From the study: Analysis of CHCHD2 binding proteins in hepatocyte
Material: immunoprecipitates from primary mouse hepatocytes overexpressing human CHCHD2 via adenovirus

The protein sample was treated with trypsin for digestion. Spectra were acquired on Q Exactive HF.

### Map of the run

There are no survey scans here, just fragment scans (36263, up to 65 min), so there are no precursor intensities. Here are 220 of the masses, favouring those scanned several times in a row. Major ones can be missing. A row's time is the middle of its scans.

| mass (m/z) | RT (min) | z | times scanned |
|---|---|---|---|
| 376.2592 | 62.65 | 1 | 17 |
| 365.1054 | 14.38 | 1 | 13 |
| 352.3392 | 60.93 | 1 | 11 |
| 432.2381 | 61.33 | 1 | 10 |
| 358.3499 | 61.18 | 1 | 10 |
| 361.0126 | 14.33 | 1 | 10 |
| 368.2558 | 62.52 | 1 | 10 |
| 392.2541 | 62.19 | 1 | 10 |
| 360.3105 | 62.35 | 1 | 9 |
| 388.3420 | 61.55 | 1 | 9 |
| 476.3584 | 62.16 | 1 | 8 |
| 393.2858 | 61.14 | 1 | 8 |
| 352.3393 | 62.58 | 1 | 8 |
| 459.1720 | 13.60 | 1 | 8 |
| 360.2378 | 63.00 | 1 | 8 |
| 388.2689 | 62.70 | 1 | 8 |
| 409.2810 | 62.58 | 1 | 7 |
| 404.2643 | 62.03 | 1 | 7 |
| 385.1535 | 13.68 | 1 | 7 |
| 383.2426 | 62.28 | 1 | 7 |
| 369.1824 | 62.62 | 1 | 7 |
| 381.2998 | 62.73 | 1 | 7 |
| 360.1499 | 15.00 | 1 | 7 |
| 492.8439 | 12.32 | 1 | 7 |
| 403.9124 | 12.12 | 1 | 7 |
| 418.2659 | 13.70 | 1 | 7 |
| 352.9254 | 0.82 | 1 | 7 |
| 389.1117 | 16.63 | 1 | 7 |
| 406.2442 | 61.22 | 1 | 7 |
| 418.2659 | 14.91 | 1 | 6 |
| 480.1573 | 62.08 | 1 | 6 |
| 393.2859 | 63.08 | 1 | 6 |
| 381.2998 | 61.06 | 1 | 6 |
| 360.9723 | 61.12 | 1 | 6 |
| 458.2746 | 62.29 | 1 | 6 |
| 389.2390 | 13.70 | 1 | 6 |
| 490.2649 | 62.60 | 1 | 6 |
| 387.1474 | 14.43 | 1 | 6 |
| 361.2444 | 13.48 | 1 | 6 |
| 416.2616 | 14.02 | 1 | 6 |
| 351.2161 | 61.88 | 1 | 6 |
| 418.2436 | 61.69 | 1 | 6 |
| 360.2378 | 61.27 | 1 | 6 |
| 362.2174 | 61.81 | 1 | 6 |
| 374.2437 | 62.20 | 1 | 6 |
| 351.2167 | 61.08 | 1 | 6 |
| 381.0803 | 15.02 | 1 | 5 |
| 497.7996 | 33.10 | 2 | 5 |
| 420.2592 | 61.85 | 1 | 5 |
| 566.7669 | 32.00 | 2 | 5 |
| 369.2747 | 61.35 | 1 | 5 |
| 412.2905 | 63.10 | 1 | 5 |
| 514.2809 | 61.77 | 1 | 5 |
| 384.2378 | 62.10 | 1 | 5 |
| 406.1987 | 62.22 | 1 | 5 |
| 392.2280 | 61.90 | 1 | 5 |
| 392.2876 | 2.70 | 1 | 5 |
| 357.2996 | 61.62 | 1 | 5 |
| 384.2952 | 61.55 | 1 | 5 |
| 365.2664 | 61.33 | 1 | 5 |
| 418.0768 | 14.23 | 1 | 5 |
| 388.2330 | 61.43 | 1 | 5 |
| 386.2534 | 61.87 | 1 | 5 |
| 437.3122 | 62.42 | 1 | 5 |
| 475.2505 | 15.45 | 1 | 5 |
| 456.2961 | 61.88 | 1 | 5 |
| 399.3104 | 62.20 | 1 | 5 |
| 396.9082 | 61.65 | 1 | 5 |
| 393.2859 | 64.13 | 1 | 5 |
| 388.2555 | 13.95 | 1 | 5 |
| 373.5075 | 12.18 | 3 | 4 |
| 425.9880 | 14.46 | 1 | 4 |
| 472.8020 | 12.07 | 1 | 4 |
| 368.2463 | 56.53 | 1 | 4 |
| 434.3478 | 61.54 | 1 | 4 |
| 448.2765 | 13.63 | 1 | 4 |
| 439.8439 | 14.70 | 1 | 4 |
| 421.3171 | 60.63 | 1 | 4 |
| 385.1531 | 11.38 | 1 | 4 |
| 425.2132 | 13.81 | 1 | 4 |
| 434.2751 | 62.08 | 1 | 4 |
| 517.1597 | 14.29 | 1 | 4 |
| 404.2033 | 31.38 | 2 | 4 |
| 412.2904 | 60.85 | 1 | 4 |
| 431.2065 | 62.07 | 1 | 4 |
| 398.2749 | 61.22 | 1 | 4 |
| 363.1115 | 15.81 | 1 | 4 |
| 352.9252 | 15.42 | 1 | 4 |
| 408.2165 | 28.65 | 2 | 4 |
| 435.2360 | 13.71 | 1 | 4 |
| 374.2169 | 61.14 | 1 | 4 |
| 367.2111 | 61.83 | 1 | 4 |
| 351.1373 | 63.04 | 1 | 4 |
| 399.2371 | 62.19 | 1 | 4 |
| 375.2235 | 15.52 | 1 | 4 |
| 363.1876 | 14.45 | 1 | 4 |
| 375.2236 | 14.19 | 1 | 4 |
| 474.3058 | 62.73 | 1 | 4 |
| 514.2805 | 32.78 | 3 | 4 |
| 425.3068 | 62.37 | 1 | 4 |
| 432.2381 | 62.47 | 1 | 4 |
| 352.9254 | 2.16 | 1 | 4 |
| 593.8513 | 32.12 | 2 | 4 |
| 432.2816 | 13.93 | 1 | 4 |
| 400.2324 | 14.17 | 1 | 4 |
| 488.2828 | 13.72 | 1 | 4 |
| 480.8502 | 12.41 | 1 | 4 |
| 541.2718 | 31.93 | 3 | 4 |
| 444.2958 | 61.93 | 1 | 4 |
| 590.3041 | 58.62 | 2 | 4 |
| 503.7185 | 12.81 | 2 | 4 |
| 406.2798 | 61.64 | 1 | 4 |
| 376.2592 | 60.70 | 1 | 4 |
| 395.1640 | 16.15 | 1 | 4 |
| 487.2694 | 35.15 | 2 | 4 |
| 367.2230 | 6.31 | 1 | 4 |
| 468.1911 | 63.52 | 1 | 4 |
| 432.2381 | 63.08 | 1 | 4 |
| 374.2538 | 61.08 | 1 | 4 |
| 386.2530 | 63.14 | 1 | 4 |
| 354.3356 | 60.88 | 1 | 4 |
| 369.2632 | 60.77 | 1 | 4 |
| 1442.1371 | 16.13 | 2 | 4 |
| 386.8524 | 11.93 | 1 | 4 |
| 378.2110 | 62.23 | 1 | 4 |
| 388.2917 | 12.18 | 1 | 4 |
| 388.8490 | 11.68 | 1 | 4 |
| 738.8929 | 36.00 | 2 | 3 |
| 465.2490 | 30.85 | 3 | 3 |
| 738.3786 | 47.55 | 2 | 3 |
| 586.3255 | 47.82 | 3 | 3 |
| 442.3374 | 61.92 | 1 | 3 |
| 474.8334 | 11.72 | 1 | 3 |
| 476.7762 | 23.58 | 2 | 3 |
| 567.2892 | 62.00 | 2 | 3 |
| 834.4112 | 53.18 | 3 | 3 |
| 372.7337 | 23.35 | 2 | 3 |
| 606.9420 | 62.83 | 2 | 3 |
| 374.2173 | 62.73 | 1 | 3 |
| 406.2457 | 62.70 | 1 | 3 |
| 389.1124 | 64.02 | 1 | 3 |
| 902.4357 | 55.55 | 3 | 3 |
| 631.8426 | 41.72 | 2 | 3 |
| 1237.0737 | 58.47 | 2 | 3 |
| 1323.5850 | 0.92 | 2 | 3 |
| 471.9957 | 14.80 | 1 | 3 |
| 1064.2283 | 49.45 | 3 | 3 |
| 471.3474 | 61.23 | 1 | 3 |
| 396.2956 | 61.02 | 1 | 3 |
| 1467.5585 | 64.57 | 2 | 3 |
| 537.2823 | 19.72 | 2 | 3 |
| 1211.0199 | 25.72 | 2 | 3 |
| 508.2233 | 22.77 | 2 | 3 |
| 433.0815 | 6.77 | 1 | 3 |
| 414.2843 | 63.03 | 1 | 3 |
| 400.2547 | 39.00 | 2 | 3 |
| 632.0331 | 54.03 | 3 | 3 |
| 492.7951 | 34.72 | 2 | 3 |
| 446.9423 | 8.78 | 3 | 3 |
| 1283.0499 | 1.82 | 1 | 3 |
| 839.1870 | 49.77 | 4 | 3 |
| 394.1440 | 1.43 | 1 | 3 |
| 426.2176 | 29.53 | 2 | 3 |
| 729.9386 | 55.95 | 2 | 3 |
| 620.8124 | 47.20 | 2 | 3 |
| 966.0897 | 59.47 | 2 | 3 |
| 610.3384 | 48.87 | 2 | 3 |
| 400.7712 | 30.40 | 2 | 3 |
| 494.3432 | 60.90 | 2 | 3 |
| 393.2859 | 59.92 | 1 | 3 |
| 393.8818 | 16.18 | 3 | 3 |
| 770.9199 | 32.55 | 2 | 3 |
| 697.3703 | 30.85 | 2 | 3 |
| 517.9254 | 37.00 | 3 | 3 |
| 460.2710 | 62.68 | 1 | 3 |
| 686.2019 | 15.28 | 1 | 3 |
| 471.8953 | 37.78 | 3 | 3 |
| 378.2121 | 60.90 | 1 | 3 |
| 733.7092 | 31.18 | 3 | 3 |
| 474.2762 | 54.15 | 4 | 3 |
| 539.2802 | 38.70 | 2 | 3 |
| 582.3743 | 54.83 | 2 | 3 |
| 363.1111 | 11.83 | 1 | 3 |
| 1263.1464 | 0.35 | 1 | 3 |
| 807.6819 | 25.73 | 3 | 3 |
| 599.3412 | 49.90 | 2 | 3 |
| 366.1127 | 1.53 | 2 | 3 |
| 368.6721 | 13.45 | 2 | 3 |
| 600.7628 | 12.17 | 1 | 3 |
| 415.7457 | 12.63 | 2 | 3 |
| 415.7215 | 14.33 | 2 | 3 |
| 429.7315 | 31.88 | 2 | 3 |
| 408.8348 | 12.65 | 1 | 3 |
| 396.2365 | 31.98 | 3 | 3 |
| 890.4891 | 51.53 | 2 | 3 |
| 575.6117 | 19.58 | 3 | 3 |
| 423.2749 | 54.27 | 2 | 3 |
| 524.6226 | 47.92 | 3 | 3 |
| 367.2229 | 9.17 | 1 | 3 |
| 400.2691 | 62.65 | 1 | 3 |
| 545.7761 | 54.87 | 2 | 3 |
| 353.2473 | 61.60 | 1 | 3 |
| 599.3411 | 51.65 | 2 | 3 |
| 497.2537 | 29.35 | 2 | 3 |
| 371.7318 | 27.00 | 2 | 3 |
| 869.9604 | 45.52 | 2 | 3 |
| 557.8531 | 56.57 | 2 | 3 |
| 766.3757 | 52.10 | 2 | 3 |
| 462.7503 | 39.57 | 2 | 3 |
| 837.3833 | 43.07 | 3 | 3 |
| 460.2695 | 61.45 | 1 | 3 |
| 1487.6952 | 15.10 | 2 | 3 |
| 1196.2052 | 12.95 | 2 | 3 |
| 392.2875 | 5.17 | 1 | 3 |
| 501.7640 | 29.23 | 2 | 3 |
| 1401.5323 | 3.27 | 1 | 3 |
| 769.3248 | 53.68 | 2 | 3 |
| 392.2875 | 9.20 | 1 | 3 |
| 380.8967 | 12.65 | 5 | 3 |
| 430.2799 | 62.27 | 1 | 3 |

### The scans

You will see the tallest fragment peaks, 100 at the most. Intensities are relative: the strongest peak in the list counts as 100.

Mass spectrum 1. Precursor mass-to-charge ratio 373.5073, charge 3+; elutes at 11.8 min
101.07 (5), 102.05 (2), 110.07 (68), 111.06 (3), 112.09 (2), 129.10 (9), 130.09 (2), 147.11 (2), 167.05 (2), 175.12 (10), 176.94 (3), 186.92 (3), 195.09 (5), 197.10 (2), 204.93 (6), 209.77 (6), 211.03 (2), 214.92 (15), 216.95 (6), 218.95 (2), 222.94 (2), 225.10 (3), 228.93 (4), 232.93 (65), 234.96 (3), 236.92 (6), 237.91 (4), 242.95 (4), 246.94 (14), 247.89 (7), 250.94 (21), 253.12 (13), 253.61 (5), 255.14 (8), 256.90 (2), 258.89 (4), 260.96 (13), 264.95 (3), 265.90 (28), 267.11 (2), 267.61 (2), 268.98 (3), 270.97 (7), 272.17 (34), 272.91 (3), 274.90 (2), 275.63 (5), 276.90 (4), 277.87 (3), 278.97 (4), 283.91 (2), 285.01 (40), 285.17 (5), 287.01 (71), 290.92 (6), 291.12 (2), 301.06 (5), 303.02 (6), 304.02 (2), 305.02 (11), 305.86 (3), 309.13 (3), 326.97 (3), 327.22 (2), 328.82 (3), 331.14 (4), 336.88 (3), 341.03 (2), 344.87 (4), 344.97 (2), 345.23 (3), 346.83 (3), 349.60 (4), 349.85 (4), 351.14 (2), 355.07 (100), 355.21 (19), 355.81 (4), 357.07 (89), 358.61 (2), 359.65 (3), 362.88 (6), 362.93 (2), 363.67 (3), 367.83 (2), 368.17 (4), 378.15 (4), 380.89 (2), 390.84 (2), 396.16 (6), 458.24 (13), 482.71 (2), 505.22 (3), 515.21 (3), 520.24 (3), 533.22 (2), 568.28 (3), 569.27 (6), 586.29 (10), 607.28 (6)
Peptide: HGNSHQGEPR
P(correct): 0.99
Not ruled out: none close
Identified fragments: y1 175.12, y2 272.17, y4 458.24, y5 586.29, b2 195.09, b3 309.13, b4 396.16, b5 533.22, b5²⁺ 267.11, b6²⁺ 331.14, b7²⁺ 359.65, y2-NH3 255.14, y5-H2O 568.28, y5-NH3 569.27, y9-NH3²⁺ 482.71, b3-H2O 291.12, b4-H2O 378.15, b5-H2O 515.21, b7-NH3²⁺ 351.14, a4 368.17, a5 505.22, precursor-NH3³⁺ 367.83, imm(Q) 101.07, imm(E) 102.05, imm(H) 110.07, imm(R-NH3) 112.09

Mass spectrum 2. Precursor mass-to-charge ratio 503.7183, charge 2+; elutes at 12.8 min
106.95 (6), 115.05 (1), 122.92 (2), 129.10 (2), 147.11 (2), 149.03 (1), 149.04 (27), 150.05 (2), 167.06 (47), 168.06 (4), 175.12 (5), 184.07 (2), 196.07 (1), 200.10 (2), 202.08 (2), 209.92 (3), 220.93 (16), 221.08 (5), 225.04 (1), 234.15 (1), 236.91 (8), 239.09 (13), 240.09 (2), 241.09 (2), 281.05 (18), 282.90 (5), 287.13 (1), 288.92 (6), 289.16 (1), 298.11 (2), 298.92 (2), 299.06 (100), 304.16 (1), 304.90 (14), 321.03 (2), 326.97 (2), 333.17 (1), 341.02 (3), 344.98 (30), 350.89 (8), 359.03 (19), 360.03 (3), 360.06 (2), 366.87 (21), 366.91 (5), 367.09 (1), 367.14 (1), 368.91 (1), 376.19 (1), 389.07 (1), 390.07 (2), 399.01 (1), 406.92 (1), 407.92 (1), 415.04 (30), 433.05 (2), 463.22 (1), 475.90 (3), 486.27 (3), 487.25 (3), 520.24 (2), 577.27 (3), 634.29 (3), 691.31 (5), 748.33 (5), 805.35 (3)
Peptide: GGSGGGGGGSSGGR
P(correct): 0.90
Not ruled out: none close
Identified fragments: y1 175.12, y3 289.16, y4 376.19, y5 463.22, y6 520.24, y7 577.27, y8 634.29, y9 691.31, y10 748.33, y11 805.35, b2 115.05, b3 202.08, b3-H2O 184.07, b4-H2O 241.09, b5-H2O 298.11

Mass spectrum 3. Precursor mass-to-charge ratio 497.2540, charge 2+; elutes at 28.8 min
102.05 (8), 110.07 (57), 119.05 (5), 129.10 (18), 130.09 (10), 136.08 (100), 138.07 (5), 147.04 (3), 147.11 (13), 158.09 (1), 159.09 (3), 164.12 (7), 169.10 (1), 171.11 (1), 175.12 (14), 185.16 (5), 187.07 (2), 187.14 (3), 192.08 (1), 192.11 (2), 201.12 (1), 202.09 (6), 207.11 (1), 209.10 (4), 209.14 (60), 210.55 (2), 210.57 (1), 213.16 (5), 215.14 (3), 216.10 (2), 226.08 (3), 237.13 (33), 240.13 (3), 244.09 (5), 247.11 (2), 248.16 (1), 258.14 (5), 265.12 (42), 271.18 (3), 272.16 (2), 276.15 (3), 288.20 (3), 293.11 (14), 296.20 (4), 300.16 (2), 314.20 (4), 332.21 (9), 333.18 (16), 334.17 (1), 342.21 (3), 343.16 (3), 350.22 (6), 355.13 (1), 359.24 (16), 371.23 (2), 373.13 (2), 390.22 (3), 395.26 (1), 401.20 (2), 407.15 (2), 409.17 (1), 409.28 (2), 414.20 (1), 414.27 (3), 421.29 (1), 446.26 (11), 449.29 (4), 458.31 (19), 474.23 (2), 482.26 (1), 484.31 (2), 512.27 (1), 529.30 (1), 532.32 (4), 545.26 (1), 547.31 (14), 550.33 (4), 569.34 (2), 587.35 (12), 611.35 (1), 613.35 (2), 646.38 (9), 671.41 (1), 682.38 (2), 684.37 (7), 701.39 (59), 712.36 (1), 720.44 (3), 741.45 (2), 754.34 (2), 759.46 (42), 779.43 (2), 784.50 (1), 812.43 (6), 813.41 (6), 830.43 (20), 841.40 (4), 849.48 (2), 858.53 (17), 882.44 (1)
Peptide: YENEVALR
P(correct): 0.99
Not ruled out: none close
Identified fragments: y1 175.12, y2 288.20, y3 359.24, y4 458.31, y5 587.35, y6 701.39, y7 830.43, b2 293.11, b3 407.15, y1-NH3 158.09, y2-NH3 271.18, y3-NH3 342.21, y5-H2O 569.34, y6-NH3 684.37, y7-H2O 812.43, y7-NH3 813.41, a2 265.12, VA internal 171.11, EN-CO internal 216.10, EN-H2O internal 226.08, EN internal 244.09, EVA internal 300.16, NEV internal 343.16, ENE-H2O internal 355.13, ENE internal 373.13, imm(E) 102.05, imm(Y) 136.08

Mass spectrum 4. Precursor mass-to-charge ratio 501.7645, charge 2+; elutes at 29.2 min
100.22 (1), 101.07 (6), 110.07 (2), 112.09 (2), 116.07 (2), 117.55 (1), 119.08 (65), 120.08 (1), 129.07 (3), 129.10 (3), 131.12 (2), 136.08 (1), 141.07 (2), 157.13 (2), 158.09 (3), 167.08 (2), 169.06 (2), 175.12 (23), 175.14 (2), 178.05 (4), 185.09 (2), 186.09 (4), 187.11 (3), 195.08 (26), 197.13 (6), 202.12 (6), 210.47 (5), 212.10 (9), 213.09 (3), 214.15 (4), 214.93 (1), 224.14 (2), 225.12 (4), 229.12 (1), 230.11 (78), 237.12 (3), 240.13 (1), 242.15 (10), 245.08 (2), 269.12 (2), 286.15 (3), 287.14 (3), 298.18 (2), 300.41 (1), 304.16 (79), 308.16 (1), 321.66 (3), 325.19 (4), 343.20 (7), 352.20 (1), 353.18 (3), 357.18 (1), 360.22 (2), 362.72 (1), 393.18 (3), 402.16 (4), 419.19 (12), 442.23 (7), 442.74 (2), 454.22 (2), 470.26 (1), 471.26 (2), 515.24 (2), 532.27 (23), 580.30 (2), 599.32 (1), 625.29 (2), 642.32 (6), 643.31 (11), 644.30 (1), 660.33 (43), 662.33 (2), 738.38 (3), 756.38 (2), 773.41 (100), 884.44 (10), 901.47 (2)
Peptide: TQLQLDER
P(correct): 0.99
Not ruled out: none close
Identified fragments: y1 175.12, y2 304.16, y3 419.19, y4 532.27, y5 660.33, y6 773.41, y7 901.47, b2 230.11, b3 343.20, b4 471.26, y1-NH3 158.09, y2-H2O 286.15, y2-NH3 287.14, y3-NH3 402.16, y4-NH3 515.24, y5-H2O 642.32, y5-NH3 643.31, y5-H2O²⁺ 321.66, y6-NH3 756.38, y7-NH3 884.44, y7-H2O²⁺ 442.23, b2-H2O 212.10, b2-NH3 213.09, b3-H2O 325.19, a2 202.12, QL-CO internal 214.15, LD internal 229.12, QL internal 242.15, DE internal 245.08, QLD internal 357.18, LQLD internal 470.26, imm(Q) 101.07, imm(R-NH3) 112.09

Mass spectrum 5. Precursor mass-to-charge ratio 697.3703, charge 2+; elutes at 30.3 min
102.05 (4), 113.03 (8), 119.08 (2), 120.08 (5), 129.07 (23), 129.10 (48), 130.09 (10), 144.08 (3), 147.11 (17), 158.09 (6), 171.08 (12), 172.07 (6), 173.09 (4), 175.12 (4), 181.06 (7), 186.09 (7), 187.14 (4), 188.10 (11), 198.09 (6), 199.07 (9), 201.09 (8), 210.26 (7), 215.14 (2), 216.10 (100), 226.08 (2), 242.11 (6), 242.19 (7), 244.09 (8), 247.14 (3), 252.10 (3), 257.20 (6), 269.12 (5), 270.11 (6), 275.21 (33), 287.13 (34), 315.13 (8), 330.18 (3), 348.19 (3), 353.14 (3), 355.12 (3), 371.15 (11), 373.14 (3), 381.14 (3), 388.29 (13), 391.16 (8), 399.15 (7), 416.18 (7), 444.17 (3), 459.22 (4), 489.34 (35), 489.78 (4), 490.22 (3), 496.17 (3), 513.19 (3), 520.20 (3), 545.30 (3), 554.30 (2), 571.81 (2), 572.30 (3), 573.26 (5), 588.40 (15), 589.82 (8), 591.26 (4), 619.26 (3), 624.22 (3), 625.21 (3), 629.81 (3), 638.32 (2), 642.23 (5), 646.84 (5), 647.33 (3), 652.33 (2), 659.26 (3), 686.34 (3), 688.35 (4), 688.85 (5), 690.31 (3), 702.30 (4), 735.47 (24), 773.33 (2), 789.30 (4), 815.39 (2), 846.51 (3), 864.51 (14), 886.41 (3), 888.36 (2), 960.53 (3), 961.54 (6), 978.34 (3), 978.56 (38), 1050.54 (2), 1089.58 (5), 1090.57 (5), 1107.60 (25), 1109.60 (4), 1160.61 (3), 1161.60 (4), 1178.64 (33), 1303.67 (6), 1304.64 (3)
Peptide: TNAENEFVTIKK
P(correct): 0.99
Not ruled out: none close
Identified fragments: y1 147.11, y2 275.21, y3 388.29, y4 489.34, y5 588.40, y6 735.47, y7 864.51, y8 978.56, y8²⁺ 489.78, y9 1107.60, y9²⁺ 554.30, y10 1178.64, y10²⁺ 589.82, y11²⁺ 646.84, b2 216.10, b3 287.13, b4 416.18, b6 659.26, y1-H2O 129.10, y1-NH3 130.09, y2-H2O 257.20, y7-H2O 846.51, y8-NH3 961.54, y9-H2O 1089.58, y9-NH3 1090.57, y9-H2O²⁺ 545.30, y10-NH3 1161.60, y11-NH3²⁺ 638.32, b2-H2O 198.09, b2-NH3 199.07, b3-H2O 269.12, b3-NH3 270.11, b4-NH3 399.15, b5-NH3 513.19, b6-NH3 642.23, b7-NH3 789.30, b8-NH3 888.36, a2 188.10, precursor-NH3²⁺ 688.85, NA-CO internal 158.09, AE-CO internal 173.09, NA internal 186.09, TI-CO internal 187.14, AE internal 201.09, TI internal 215.14, EN-H2O internal 226.08, IK internal 242.19, EN internal 244.09, FV internal 247.14, NAE internal 315.13, FVT-H2O internal 330.18, FVT internal 348.19, NEF internal 391.16, AENE internal 444.17, NEFV internal 490.22, ENEF internal 520.20, imm(E) 102.05, imm(F) 120.08

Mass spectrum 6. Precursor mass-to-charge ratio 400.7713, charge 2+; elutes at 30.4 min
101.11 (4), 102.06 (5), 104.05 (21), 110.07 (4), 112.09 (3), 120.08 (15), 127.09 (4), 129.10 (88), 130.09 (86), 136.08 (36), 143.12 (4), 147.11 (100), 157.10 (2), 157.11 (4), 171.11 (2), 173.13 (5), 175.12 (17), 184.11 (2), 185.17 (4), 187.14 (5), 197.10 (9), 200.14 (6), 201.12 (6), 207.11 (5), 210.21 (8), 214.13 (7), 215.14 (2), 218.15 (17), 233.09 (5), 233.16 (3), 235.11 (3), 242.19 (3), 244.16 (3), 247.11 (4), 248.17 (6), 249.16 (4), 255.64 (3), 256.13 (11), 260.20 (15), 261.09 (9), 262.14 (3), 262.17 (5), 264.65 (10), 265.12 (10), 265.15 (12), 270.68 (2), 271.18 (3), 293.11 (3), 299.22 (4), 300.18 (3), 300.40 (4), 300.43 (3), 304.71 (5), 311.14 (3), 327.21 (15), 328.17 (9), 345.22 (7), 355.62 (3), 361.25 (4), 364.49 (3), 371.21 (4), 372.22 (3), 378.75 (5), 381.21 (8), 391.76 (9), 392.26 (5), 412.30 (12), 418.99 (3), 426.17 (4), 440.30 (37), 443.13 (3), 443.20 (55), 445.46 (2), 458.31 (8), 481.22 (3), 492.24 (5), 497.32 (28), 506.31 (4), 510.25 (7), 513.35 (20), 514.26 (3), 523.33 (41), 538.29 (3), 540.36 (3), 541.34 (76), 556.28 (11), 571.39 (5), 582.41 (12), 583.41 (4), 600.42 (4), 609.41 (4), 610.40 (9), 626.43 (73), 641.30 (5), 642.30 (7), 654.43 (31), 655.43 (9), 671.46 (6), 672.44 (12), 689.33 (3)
Peptide: RGILTLK
P(correct): 0.80
Not ruled out: something unlisted (0.20)
Identified fragments: y1 147.11, y2 260.20, y3 361.25, b2 214.13, b3 327.21, b4 440.30, b5 541.34, b5²⁺ 271.18, b6 654.43, y1-H2O 129.10, y1-NH3 130.09, y2-H2O 242.19, b2-NH3 197.10, b5-H2O 523.33, b5-H2O²⁺ 262.17, a3 299.22, a4 412.30, a5 513.35, a6 626.43, precursor-H2O²⁺ 391.76, precursor-NH3²⁺ 392.26, GI-CO internal 143.12, GI internal 171.11, LT-CO internal 187.14, LT internal 215.14, imm(K) 101.11, imm(R-NH3) 112.09
Further peaks fit a co-eluting peptide: GRNDLMEYAK/3 at m/z 399.53, with y2 218.15, b3 328.17, y3 381.21, b4 443.20, y4 510.25, b5 556.28, y5 641.30

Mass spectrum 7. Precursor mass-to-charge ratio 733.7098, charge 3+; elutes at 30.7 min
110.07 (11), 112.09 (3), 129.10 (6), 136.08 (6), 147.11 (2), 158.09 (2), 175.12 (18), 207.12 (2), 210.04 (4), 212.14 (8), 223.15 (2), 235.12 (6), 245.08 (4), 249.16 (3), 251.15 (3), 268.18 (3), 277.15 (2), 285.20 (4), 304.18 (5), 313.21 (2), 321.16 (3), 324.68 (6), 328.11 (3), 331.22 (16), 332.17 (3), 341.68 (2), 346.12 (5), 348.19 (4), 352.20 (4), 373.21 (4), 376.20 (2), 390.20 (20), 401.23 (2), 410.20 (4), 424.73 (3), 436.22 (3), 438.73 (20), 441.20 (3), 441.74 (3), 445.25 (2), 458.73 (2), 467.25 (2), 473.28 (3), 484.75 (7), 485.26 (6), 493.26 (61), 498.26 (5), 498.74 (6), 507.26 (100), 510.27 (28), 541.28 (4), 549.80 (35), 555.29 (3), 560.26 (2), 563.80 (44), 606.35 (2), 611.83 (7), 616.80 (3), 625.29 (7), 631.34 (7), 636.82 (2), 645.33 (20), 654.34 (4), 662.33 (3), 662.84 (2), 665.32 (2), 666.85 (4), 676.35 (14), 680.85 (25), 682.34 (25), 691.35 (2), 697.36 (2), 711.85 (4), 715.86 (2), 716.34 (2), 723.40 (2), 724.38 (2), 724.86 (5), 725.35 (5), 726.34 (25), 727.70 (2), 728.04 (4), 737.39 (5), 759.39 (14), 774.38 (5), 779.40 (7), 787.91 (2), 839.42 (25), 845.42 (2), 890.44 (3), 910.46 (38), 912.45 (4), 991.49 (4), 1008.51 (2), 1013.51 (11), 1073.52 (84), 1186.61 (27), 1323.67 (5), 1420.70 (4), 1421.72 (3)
Peptide: KRHEMPPHIYAITDTAYR
P(correct): 0.99
Not ruled out: none close
Identified fragments: y1 175.12, y4 510.27, y5 625.29, y6 726.34, y7 839.42, y8 910.46, y9 1073.52, y10 1186.61, y11 1323.67, y11²⁺ 662.33, y13²⁺ 759.39, b2 285.20, b5 682.34, b5²⁺ 341.68, b6 779.40, b6²⁺ 390.20, b7²⁺ 438.73, b8 1013.51, b8²⁺ 507.26, b9²⁺ 563.80, b10²⁺ 645.33, b11²⁺ 680.85, b12²⁺ 737.39, b13²⁺ 787.91, b14²⁺ 845.42, y1-NH3 158.09, y2-NH3 321.16, b2-NH3 268.18, b5-NH3 665.32, b8-H2O²⁺ 498.26, b8-NH3²⁺ 498.74, b9-NH3²⁺ 555.29, b10-NH3²⁺ 636.82, a5 654.34, precursor-H2O³⁺ 727.70, precursor-NH3³⁺ 728.04, PH-CO internal 207.12, HI-CO internal 223.15, PH internal 235.12, IY-CO internal 249.16, HI internal 251.15, IY internal 277.15, PPH internal 332.17, IYA internal 348.19, PPHI internal 445.25, imm(H) 110.07, imm(R-NH3) 112.09, imm(Y) 136.08

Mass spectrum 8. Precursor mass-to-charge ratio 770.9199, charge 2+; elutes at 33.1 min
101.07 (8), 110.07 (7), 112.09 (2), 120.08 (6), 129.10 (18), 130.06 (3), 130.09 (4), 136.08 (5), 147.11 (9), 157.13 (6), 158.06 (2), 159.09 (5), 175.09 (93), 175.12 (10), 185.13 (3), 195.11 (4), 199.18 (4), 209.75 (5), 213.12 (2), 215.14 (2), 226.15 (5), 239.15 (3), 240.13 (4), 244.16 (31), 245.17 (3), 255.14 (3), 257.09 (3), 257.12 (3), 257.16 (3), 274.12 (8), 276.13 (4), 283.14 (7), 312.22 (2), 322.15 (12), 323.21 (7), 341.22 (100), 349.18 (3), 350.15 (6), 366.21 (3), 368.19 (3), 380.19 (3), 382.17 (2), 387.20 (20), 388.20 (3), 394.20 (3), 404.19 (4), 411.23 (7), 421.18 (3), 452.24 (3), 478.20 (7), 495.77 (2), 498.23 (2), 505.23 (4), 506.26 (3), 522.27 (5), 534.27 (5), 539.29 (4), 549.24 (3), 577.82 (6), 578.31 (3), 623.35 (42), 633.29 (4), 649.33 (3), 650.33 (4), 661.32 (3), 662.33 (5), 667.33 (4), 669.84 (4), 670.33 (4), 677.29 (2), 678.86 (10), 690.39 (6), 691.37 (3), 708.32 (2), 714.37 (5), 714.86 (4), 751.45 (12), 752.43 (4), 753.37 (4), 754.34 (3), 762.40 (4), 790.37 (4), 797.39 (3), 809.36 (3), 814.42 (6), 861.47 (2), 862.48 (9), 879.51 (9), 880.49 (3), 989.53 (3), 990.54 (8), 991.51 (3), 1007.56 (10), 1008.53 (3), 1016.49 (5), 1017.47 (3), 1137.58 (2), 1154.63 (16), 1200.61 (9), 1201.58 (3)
Peptide: LSWFQQKPGQPPK
P(correct): 0.99
Not ruled out: none close
Identified fragments: y1 147.11, y2 244.16, y3 341.22, y6 623.35, y7 751.45, y8 879.51, y9 1007.56, y10 1154.63, y10²⁺ 577.82, y12²⁺ 714.37, b3 387.20, b4 534.27, b5 662.33, b10 1200.61, b11²⁺ 649.33, y1-H2O 129.10, y1-NH3 130.09, y2-H2O 226.15, y3-H2O 323.21, y4-NH3 452.24, y8-NH3 862.48, y9-NH3 990.54, y9-NH3²⁺ 495.77, precursor-NH3²⁺ 762.40, PP internal 195.11, QQ internal 257.12, QK internal 257.16, SW internal 274.12, PGQ internal 283.14, FQQ internal 404.19, QKPG internal 411.23, SWFQ internal 549.24, imm(Q) 101.07, imm(F) 120.08, imm(W) 159.09

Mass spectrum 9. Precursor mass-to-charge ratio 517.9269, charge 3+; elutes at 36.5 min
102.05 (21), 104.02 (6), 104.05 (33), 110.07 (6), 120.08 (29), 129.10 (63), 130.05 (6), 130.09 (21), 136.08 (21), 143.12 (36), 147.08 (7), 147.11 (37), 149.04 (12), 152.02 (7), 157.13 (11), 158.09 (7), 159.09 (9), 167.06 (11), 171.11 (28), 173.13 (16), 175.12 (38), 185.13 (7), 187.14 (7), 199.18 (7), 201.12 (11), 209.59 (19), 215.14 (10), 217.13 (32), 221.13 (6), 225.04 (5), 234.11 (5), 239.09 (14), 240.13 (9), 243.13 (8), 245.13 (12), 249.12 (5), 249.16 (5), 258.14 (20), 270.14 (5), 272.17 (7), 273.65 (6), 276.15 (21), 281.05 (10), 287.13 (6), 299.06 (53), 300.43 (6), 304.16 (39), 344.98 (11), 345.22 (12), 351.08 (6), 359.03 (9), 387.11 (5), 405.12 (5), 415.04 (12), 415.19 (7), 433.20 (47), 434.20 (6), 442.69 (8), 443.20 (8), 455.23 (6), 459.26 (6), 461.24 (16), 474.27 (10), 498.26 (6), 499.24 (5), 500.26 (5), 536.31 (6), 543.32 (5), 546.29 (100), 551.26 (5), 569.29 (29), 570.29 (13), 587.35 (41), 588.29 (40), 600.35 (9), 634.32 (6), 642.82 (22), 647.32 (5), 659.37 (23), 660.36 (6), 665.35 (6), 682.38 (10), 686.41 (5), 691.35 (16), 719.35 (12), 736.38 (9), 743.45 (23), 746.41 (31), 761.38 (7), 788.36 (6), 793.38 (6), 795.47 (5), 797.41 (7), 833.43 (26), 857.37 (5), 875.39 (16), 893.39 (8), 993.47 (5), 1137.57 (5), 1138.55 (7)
Peptide: KTGTAEMSSILEER
P(correct): 0.99
Not ruled out: none close
Identified fragments: y1 175.12, y2 304.16, y3 433.20, y4 546.29, y4²⁺ 273.65, y5 659.37, y6 746.41, y7 833.43, b5 459.26, b6 588.29, b7 719.35, b9 893.39, y1-NH3 158.09, y2-NH3 287.13, y3-H2O 415.19, b3-NH3 270.14, b5-H2O²⁺ 221.13, b6-H2O 570.29, b8-H2O 788.36, b9-H2O 875.39, imm(E) 102.05, imm(M) 104.05

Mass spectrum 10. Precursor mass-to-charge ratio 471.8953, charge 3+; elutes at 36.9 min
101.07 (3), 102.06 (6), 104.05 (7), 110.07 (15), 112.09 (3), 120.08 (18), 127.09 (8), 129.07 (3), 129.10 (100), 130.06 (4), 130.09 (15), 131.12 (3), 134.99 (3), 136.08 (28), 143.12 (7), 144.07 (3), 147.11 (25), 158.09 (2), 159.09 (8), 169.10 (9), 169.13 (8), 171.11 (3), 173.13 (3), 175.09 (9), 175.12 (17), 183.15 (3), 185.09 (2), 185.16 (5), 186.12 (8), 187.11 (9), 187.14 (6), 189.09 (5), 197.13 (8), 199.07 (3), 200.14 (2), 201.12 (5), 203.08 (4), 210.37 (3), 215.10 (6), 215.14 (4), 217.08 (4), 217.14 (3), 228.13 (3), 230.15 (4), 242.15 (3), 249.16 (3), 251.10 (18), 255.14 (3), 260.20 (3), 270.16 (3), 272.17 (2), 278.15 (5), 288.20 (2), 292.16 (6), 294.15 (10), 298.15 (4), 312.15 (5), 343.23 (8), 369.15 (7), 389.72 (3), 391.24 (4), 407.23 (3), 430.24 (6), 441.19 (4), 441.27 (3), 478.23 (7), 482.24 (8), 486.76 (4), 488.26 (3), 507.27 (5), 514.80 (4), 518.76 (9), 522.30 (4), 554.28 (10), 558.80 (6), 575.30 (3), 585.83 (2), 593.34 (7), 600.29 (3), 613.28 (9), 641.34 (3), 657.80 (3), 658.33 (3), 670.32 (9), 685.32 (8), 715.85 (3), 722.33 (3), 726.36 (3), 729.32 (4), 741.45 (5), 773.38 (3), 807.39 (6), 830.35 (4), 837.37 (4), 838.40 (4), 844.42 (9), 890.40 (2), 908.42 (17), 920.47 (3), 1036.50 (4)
Peptide: VDYKADEWLM[Oxidation]K
P(correct): 0.99
Not ruled out: none close
Identified fragments: y1 147.11, y2 294.15, y3 407.23, y6 837.37, y7 908.42, y8 1036.50, y8²⁺ 518.76, y9²⁺ 600.29, y10²⁺ 657.80, b2 215.10, y1-H2O 129.10, y1-NH3 130.09, y2-CH4SO 230.15, y3-CH4SO 343.23, y4-H2O 575.30, y6-CH4SO 773.38, y7-CH4SO 844.42, y8-CH4SO²⁺ 486.76, a2 187.11, DYKA internal 478.23, imm(E) 102.06, imm(M) 104.05, imm(Y) 136.08, imm(W) 159.09

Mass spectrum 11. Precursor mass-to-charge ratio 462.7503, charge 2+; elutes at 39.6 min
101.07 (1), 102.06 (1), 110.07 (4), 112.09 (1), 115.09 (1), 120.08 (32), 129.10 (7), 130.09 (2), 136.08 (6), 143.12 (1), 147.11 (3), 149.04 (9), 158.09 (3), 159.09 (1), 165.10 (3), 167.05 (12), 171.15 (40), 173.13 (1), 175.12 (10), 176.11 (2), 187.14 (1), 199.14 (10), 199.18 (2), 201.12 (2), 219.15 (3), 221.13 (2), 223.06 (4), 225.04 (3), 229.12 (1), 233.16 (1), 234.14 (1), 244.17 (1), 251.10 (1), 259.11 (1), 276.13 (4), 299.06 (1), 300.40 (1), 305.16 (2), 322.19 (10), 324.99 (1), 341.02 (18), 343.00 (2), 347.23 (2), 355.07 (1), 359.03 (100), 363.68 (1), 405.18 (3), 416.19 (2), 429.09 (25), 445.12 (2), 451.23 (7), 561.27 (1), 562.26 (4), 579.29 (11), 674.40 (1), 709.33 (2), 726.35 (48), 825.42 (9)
Peptide: VVFQEFR
P(correct): 0.99
Not ruled out: none close
Identified fragments: y1 175.12, y2 322.19, y3 451.23, y4 579.29, y5 726.35, y5²⁺ 363.68, y6 825.42, b2 199.14, y1-NH3 158.09, y2-NH3 305.16, y4-H2O 561.27, y4-NH3 562.26, y5-NH3 709.33, a2 171.15, FQ internal 276.13, FQE internal 405.18, imm(Q) 101.07, imm(E) 102.06, imm(R-NH3) 112.09, imm(F) 120.08

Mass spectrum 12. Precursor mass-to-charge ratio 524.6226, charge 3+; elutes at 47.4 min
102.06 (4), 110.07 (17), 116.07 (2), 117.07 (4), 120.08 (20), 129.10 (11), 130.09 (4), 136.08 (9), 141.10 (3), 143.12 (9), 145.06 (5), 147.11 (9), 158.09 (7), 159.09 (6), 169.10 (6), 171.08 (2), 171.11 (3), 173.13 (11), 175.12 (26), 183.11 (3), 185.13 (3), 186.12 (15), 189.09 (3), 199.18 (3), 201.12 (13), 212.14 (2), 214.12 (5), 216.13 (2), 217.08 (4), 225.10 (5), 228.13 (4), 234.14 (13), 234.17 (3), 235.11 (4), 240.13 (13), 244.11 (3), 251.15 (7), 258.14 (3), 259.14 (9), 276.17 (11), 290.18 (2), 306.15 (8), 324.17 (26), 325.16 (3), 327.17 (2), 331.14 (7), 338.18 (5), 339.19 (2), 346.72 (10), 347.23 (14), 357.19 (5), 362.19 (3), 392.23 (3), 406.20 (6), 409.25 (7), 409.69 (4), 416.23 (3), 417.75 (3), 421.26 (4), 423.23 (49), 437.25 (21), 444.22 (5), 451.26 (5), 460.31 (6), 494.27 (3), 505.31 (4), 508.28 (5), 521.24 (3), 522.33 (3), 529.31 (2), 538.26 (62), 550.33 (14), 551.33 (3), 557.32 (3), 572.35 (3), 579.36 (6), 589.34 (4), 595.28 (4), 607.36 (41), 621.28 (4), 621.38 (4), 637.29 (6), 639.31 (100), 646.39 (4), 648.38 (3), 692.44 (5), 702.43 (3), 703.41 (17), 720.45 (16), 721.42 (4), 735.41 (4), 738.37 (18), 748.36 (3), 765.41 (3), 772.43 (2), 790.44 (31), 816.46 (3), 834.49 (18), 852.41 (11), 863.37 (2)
Peptide: VSHLLGINVTDFTR
P(correct): 0.99
Not ruled out: none close
Identified fragments: y1 175.12, y2 276.17, y3 423.23, y4 538.26, y5 639.31, y6 738.37, y7 852.41, b3 324.17, b4 437.25, b5 550.33, b6 607.36, b8 834.49, b8²⁺ 417.75, y1-NH3 158.09, y2-NH3 259.14, y3-NH3 406.20, y4-NH3 521.24, b2-H2O 169.10, b3-H2O 306.15, b6-H2O 589.34, b7-H2O 702.43, a4 409.25, a6 579.36, LG-CO internal 143.12, LG internal 171.11, VT-CO internal 173.13, VT-H2O internal 183.11, NV-CO internal 186.12, TD-CO internal 189.09, VT internal 201.12, NV internal 214.12, TD internal 217.08, SH internal 225.10, IN internal 228.13, HL internal 251.15, SHL internal 338.18, HLLG internal 421.26, imm(H) 110.07, imm(F) 120.08

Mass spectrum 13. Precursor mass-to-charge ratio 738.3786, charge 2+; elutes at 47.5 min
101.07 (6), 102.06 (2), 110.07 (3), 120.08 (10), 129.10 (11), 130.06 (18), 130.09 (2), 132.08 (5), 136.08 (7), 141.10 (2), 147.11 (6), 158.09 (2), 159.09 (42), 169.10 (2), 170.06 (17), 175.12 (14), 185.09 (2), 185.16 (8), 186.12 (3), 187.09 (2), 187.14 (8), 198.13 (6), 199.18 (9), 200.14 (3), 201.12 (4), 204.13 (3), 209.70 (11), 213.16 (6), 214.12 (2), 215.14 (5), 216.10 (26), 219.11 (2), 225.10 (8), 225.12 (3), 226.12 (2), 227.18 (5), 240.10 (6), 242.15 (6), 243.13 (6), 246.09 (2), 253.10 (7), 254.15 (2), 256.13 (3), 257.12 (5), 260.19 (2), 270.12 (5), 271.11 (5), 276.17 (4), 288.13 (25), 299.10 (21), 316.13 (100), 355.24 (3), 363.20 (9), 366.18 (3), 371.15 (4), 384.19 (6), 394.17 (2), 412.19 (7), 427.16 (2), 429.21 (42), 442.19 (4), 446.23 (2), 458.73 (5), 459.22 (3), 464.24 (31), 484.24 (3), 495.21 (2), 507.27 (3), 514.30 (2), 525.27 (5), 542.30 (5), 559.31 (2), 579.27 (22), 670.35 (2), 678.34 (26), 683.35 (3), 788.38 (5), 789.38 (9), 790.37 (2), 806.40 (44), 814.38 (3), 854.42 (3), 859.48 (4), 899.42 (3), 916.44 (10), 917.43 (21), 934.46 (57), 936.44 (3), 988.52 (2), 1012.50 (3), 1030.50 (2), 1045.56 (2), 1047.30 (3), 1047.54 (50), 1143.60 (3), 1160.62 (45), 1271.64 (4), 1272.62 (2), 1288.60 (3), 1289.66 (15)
Peptide: WELLQQVDTSTR
P(correct): 0.99
Not ruled out: none close
Identified fragments: y1 175.12, y2 276.17, y3 363.20, y4 464.24, y5 579.27, y6 678.34, y7 806.40, y8 934.46, y9 1047.54, y10 1160.62, y11 1289.66, b2 316.13, b3 429.21, b4 542.30, b5 670.35, b8 1012.50, y1-NH3 158.09, y4-H2O 446.23, y7-H2O 788.38, y7-NH3 789.38, y8-H2O 916.44, y8-NH3 917.43, y8-H2O²⁺ 458.73, y8-NH3²⁺ 459.22, y10-NH3 1143.60, a2 288.13, LL-CO internal 199.18, EL-CO internal 215.14, EL-H2O internal 225.12, LL internal 227.18, LQ internal 242.15, EL internal 243.13, QQ internal 257.12, LLQ internal 355.24, imm(Q) 101.07, imm(E) 102.06, imm(W) 159.09

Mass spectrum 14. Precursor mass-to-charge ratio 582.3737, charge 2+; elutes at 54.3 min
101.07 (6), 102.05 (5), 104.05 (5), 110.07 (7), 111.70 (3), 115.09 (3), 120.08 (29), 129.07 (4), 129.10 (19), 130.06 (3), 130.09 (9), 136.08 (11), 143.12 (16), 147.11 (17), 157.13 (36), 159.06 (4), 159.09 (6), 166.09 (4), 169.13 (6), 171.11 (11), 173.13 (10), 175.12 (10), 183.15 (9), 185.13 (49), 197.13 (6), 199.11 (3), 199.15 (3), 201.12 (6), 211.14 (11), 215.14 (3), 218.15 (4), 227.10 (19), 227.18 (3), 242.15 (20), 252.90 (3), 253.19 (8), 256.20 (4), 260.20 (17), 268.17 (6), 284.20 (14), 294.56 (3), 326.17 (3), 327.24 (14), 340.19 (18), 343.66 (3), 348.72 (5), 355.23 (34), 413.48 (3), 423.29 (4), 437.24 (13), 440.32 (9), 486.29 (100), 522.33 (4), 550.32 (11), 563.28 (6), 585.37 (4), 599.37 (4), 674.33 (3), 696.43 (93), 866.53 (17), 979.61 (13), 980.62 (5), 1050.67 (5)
Peptide: IALGIPLPEIK
P(correct): 0.99
Not ruled out: none close
Identified fragments: y1 147.11, y2 260.20, y4 486.29, y5 599.37, y6 696.43, y6²⁺ 348.72, y8 866.53, b2 185.13, b4 355.23, y1-H2O 129.10, y1-NH3 130.09, a2 157.13, a4 327.24, LG-CO internal 143.12, LG internal 171.11, IP-CO internal 183.15, PE-CO internal 199.11, IP internal 211.14, PE internal 227.10, ALG internal 242.15, GIP internal 268.17, LGI internal 284.20, LPE internal 340.19, PLPE internal 437.24, PLPEI internal 550.32, imm(E) 102.05

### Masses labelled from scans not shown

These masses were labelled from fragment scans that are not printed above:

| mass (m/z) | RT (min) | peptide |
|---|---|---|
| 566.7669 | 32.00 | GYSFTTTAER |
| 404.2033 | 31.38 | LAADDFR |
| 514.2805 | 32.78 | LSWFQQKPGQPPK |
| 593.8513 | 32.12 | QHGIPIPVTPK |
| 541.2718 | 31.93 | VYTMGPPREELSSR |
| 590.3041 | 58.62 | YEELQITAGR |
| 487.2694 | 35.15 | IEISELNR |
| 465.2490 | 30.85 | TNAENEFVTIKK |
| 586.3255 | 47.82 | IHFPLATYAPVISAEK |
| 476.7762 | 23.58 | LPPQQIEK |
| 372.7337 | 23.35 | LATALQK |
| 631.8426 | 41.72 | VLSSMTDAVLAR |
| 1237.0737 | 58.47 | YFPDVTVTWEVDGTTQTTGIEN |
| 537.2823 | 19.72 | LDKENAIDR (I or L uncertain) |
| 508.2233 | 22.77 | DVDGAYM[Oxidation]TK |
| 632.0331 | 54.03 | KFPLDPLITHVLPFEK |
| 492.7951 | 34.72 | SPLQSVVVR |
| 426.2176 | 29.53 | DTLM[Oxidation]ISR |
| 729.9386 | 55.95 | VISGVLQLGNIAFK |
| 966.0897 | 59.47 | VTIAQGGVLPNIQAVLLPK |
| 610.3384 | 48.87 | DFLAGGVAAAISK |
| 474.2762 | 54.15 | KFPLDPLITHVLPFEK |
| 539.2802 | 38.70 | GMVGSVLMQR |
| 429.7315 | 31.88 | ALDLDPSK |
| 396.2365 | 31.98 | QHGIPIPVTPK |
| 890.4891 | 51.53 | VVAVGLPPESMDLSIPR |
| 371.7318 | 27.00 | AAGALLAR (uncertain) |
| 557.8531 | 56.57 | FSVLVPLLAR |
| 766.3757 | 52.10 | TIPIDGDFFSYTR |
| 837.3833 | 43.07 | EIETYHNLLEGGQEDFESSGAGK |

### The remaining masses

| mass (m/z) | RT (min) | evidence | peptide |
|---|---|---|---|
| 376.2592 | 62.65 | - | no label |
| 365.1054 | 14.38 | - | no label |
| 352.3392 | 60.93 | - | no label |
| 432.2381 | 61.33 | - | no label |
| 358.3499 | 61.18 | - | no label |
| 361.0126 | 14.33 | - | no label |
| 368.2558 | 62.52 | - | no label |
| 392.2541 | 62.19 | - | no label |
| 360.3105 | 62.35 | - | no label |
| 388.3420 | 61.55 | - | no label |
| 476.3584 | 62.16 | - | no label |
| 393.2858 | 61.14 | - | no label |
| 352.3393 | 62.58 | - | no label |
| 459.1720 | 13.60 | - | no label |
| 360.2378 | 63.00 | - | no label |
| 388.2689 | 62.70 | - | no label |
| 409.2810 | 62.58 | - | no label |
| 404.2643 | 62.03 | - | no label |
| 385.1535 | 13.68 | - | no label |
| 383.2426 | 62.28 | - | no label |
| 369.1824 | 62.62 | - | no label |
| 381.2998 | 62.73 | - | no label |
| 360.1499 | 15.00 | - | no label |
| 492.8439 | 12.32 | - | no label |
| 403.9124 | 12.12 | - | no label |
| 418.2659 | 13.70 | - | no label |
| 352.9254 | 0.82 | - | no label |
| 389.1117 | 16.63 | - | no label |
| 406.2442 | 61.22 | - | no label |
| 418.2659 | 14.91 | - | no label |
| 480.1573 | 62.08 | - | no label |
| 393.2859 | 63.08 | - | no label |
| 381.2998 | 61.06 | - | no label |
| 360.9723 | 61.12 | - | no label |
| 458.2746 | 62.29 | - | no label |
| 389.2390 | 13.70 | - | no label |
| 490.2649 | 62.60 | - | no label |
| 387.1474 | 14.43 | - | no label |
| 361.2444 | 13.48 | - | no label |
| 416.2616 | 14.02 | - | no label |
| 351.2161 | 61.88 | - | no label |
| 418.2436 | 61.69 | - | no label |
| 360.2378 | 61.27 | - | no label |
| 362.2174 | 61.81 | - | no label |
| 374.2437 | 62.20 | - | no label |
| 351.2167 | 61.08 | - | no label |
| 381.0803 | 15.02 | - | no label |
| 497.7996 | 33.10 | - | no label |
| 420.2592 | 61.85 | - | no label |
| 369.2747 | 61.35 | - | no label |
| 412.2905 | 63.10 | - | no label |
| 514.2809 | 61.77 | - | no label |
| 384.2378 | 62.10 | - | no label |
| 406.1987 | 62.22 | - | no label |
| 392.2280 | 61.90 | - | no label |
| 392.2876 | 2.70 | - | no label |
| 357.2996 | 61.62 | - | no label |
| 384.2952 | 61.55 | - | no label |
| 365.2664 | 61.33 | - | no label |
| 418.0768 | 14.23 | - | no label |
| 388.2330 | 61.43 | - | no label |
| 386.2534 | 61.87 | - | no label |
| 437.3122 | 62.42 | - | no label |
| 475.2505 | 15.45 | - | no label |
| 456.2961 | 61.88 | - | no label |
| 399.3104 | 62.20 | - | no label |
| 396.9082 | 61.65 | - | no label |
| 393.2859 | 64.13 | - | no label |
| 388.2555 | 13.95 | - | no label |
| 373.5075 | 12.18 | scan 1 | HGNSHQGEPR |
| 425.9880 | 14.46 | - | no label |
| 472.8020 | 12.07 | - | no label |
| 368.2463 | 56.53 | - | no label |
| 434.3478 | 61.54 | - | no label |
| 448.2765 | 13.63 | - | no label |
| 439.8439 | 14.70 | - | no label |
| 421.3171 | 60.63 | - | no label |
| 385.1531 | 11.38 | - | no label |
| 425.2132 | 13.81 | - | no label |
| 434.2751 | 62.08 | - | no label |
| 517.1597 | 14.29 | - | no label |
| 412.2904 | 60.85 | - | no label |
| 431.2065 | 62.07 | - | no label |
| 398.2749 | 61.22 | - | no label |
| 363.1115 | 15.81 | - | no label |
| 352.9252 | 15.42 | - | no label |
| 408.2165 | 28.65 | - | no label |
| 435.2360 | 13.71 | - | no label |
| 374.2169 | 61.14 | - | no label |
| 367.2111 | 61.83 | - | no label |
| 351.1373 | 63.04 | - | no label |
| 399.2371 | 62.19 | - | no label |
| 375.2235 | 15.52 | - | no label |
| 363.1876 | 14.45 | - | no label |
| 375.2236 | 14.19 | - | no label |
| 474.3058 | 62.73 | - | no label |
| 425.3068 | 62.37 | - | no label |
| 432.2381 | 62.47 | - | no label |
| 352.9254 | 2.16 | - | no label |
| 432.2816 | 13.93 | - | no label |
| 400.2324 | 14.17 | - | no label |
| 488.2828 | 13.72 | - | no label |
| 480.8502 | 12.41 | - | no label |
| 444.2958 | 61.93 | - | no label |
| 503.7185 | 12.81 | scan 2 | GGSGGGGGGSSGGR |
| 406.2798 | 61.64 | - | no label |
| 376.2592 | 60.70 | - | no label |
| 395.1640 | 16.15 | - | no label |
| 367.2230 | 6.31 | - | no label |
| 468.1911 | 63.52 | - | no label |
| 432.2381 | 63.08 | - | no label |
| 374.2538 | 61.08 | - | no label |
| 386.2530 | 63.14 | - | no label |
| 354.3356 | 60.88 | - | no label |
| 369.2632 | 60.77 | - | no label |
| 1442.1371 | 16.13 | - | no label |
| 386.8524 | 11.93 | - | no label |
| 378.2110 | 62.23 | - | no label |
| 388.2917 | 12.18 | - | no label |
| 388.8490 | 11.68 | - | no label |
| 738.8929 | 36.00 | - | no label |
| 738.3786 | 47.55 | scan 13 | WELLQQVDTSTR |
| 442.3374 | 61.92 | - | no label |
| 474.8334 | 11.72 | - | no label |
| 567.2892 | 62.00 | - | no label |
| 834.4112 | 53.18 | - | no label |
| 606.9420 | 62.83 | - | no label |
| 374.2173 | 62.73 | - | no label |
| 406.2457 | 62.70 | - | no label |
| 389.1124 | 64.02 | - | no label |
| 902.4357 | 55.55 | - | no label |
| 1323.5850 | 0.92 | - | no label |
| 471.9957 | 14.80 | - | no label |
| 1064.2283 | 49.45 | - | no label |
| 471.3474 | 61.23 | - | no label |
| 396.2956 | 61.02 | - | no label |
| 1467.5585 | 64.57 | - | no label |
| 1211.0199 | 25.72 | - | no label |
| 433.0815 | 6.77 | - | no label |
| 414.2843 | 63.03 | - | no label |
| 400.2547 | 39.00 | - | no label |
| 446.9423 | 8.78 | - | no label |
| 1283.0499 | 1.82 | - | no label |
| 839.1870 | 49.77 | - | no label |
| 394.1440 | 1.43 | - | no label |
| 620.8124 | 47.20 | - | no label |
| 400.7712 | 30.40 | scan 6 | RGILTLK (uncertain) |
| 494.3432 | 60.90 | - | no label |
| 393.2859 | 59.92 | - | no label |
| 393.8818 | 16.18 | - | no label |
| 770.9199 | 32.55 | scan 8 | LSWFQQKPGQPPK |
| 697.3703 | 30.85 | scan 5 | TNAENEFVTIKK |
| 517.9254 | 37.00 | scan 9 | KTGTAEMSSILEER |
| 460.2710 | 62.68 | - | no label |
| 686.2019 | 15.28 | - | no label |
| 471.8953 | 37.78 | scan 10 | VDYKADEWLM[Oxidation]K |
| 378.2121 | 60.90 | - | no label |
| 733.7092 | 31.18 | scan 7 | KRHEMPPHIYAITDTAYR |
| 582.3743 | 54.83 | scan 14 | IALGIPLPEIK |
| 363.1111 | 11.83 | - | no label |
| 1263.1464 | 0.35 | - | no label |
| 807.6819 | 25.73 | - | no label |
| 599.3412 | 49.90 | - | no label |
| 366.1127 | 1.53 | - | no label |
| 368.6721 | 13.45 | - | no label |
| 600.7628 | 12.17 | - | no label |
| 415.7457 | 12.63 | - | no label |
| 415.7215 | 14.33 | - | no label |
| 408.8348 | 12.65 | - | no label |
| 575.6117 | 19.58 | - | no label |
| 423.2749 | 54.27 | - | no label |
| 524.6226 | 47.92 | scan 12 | VSHLLGINVTDFTR |
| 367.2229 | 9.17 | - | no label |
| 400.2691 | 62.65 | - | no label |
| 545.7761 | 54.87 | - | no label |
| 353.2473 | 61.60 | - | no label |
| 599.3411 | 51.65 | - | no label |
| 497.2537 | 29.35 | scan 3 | YENEVALR |
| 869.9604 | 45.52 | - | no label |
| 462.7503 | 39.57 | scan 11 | VVFQEFR |
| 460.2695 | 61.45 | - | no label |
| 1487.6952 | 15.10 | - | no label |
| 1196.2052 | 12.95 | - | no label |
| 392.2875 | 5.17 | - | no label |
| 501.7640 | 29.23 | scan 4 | TQLQLDER |
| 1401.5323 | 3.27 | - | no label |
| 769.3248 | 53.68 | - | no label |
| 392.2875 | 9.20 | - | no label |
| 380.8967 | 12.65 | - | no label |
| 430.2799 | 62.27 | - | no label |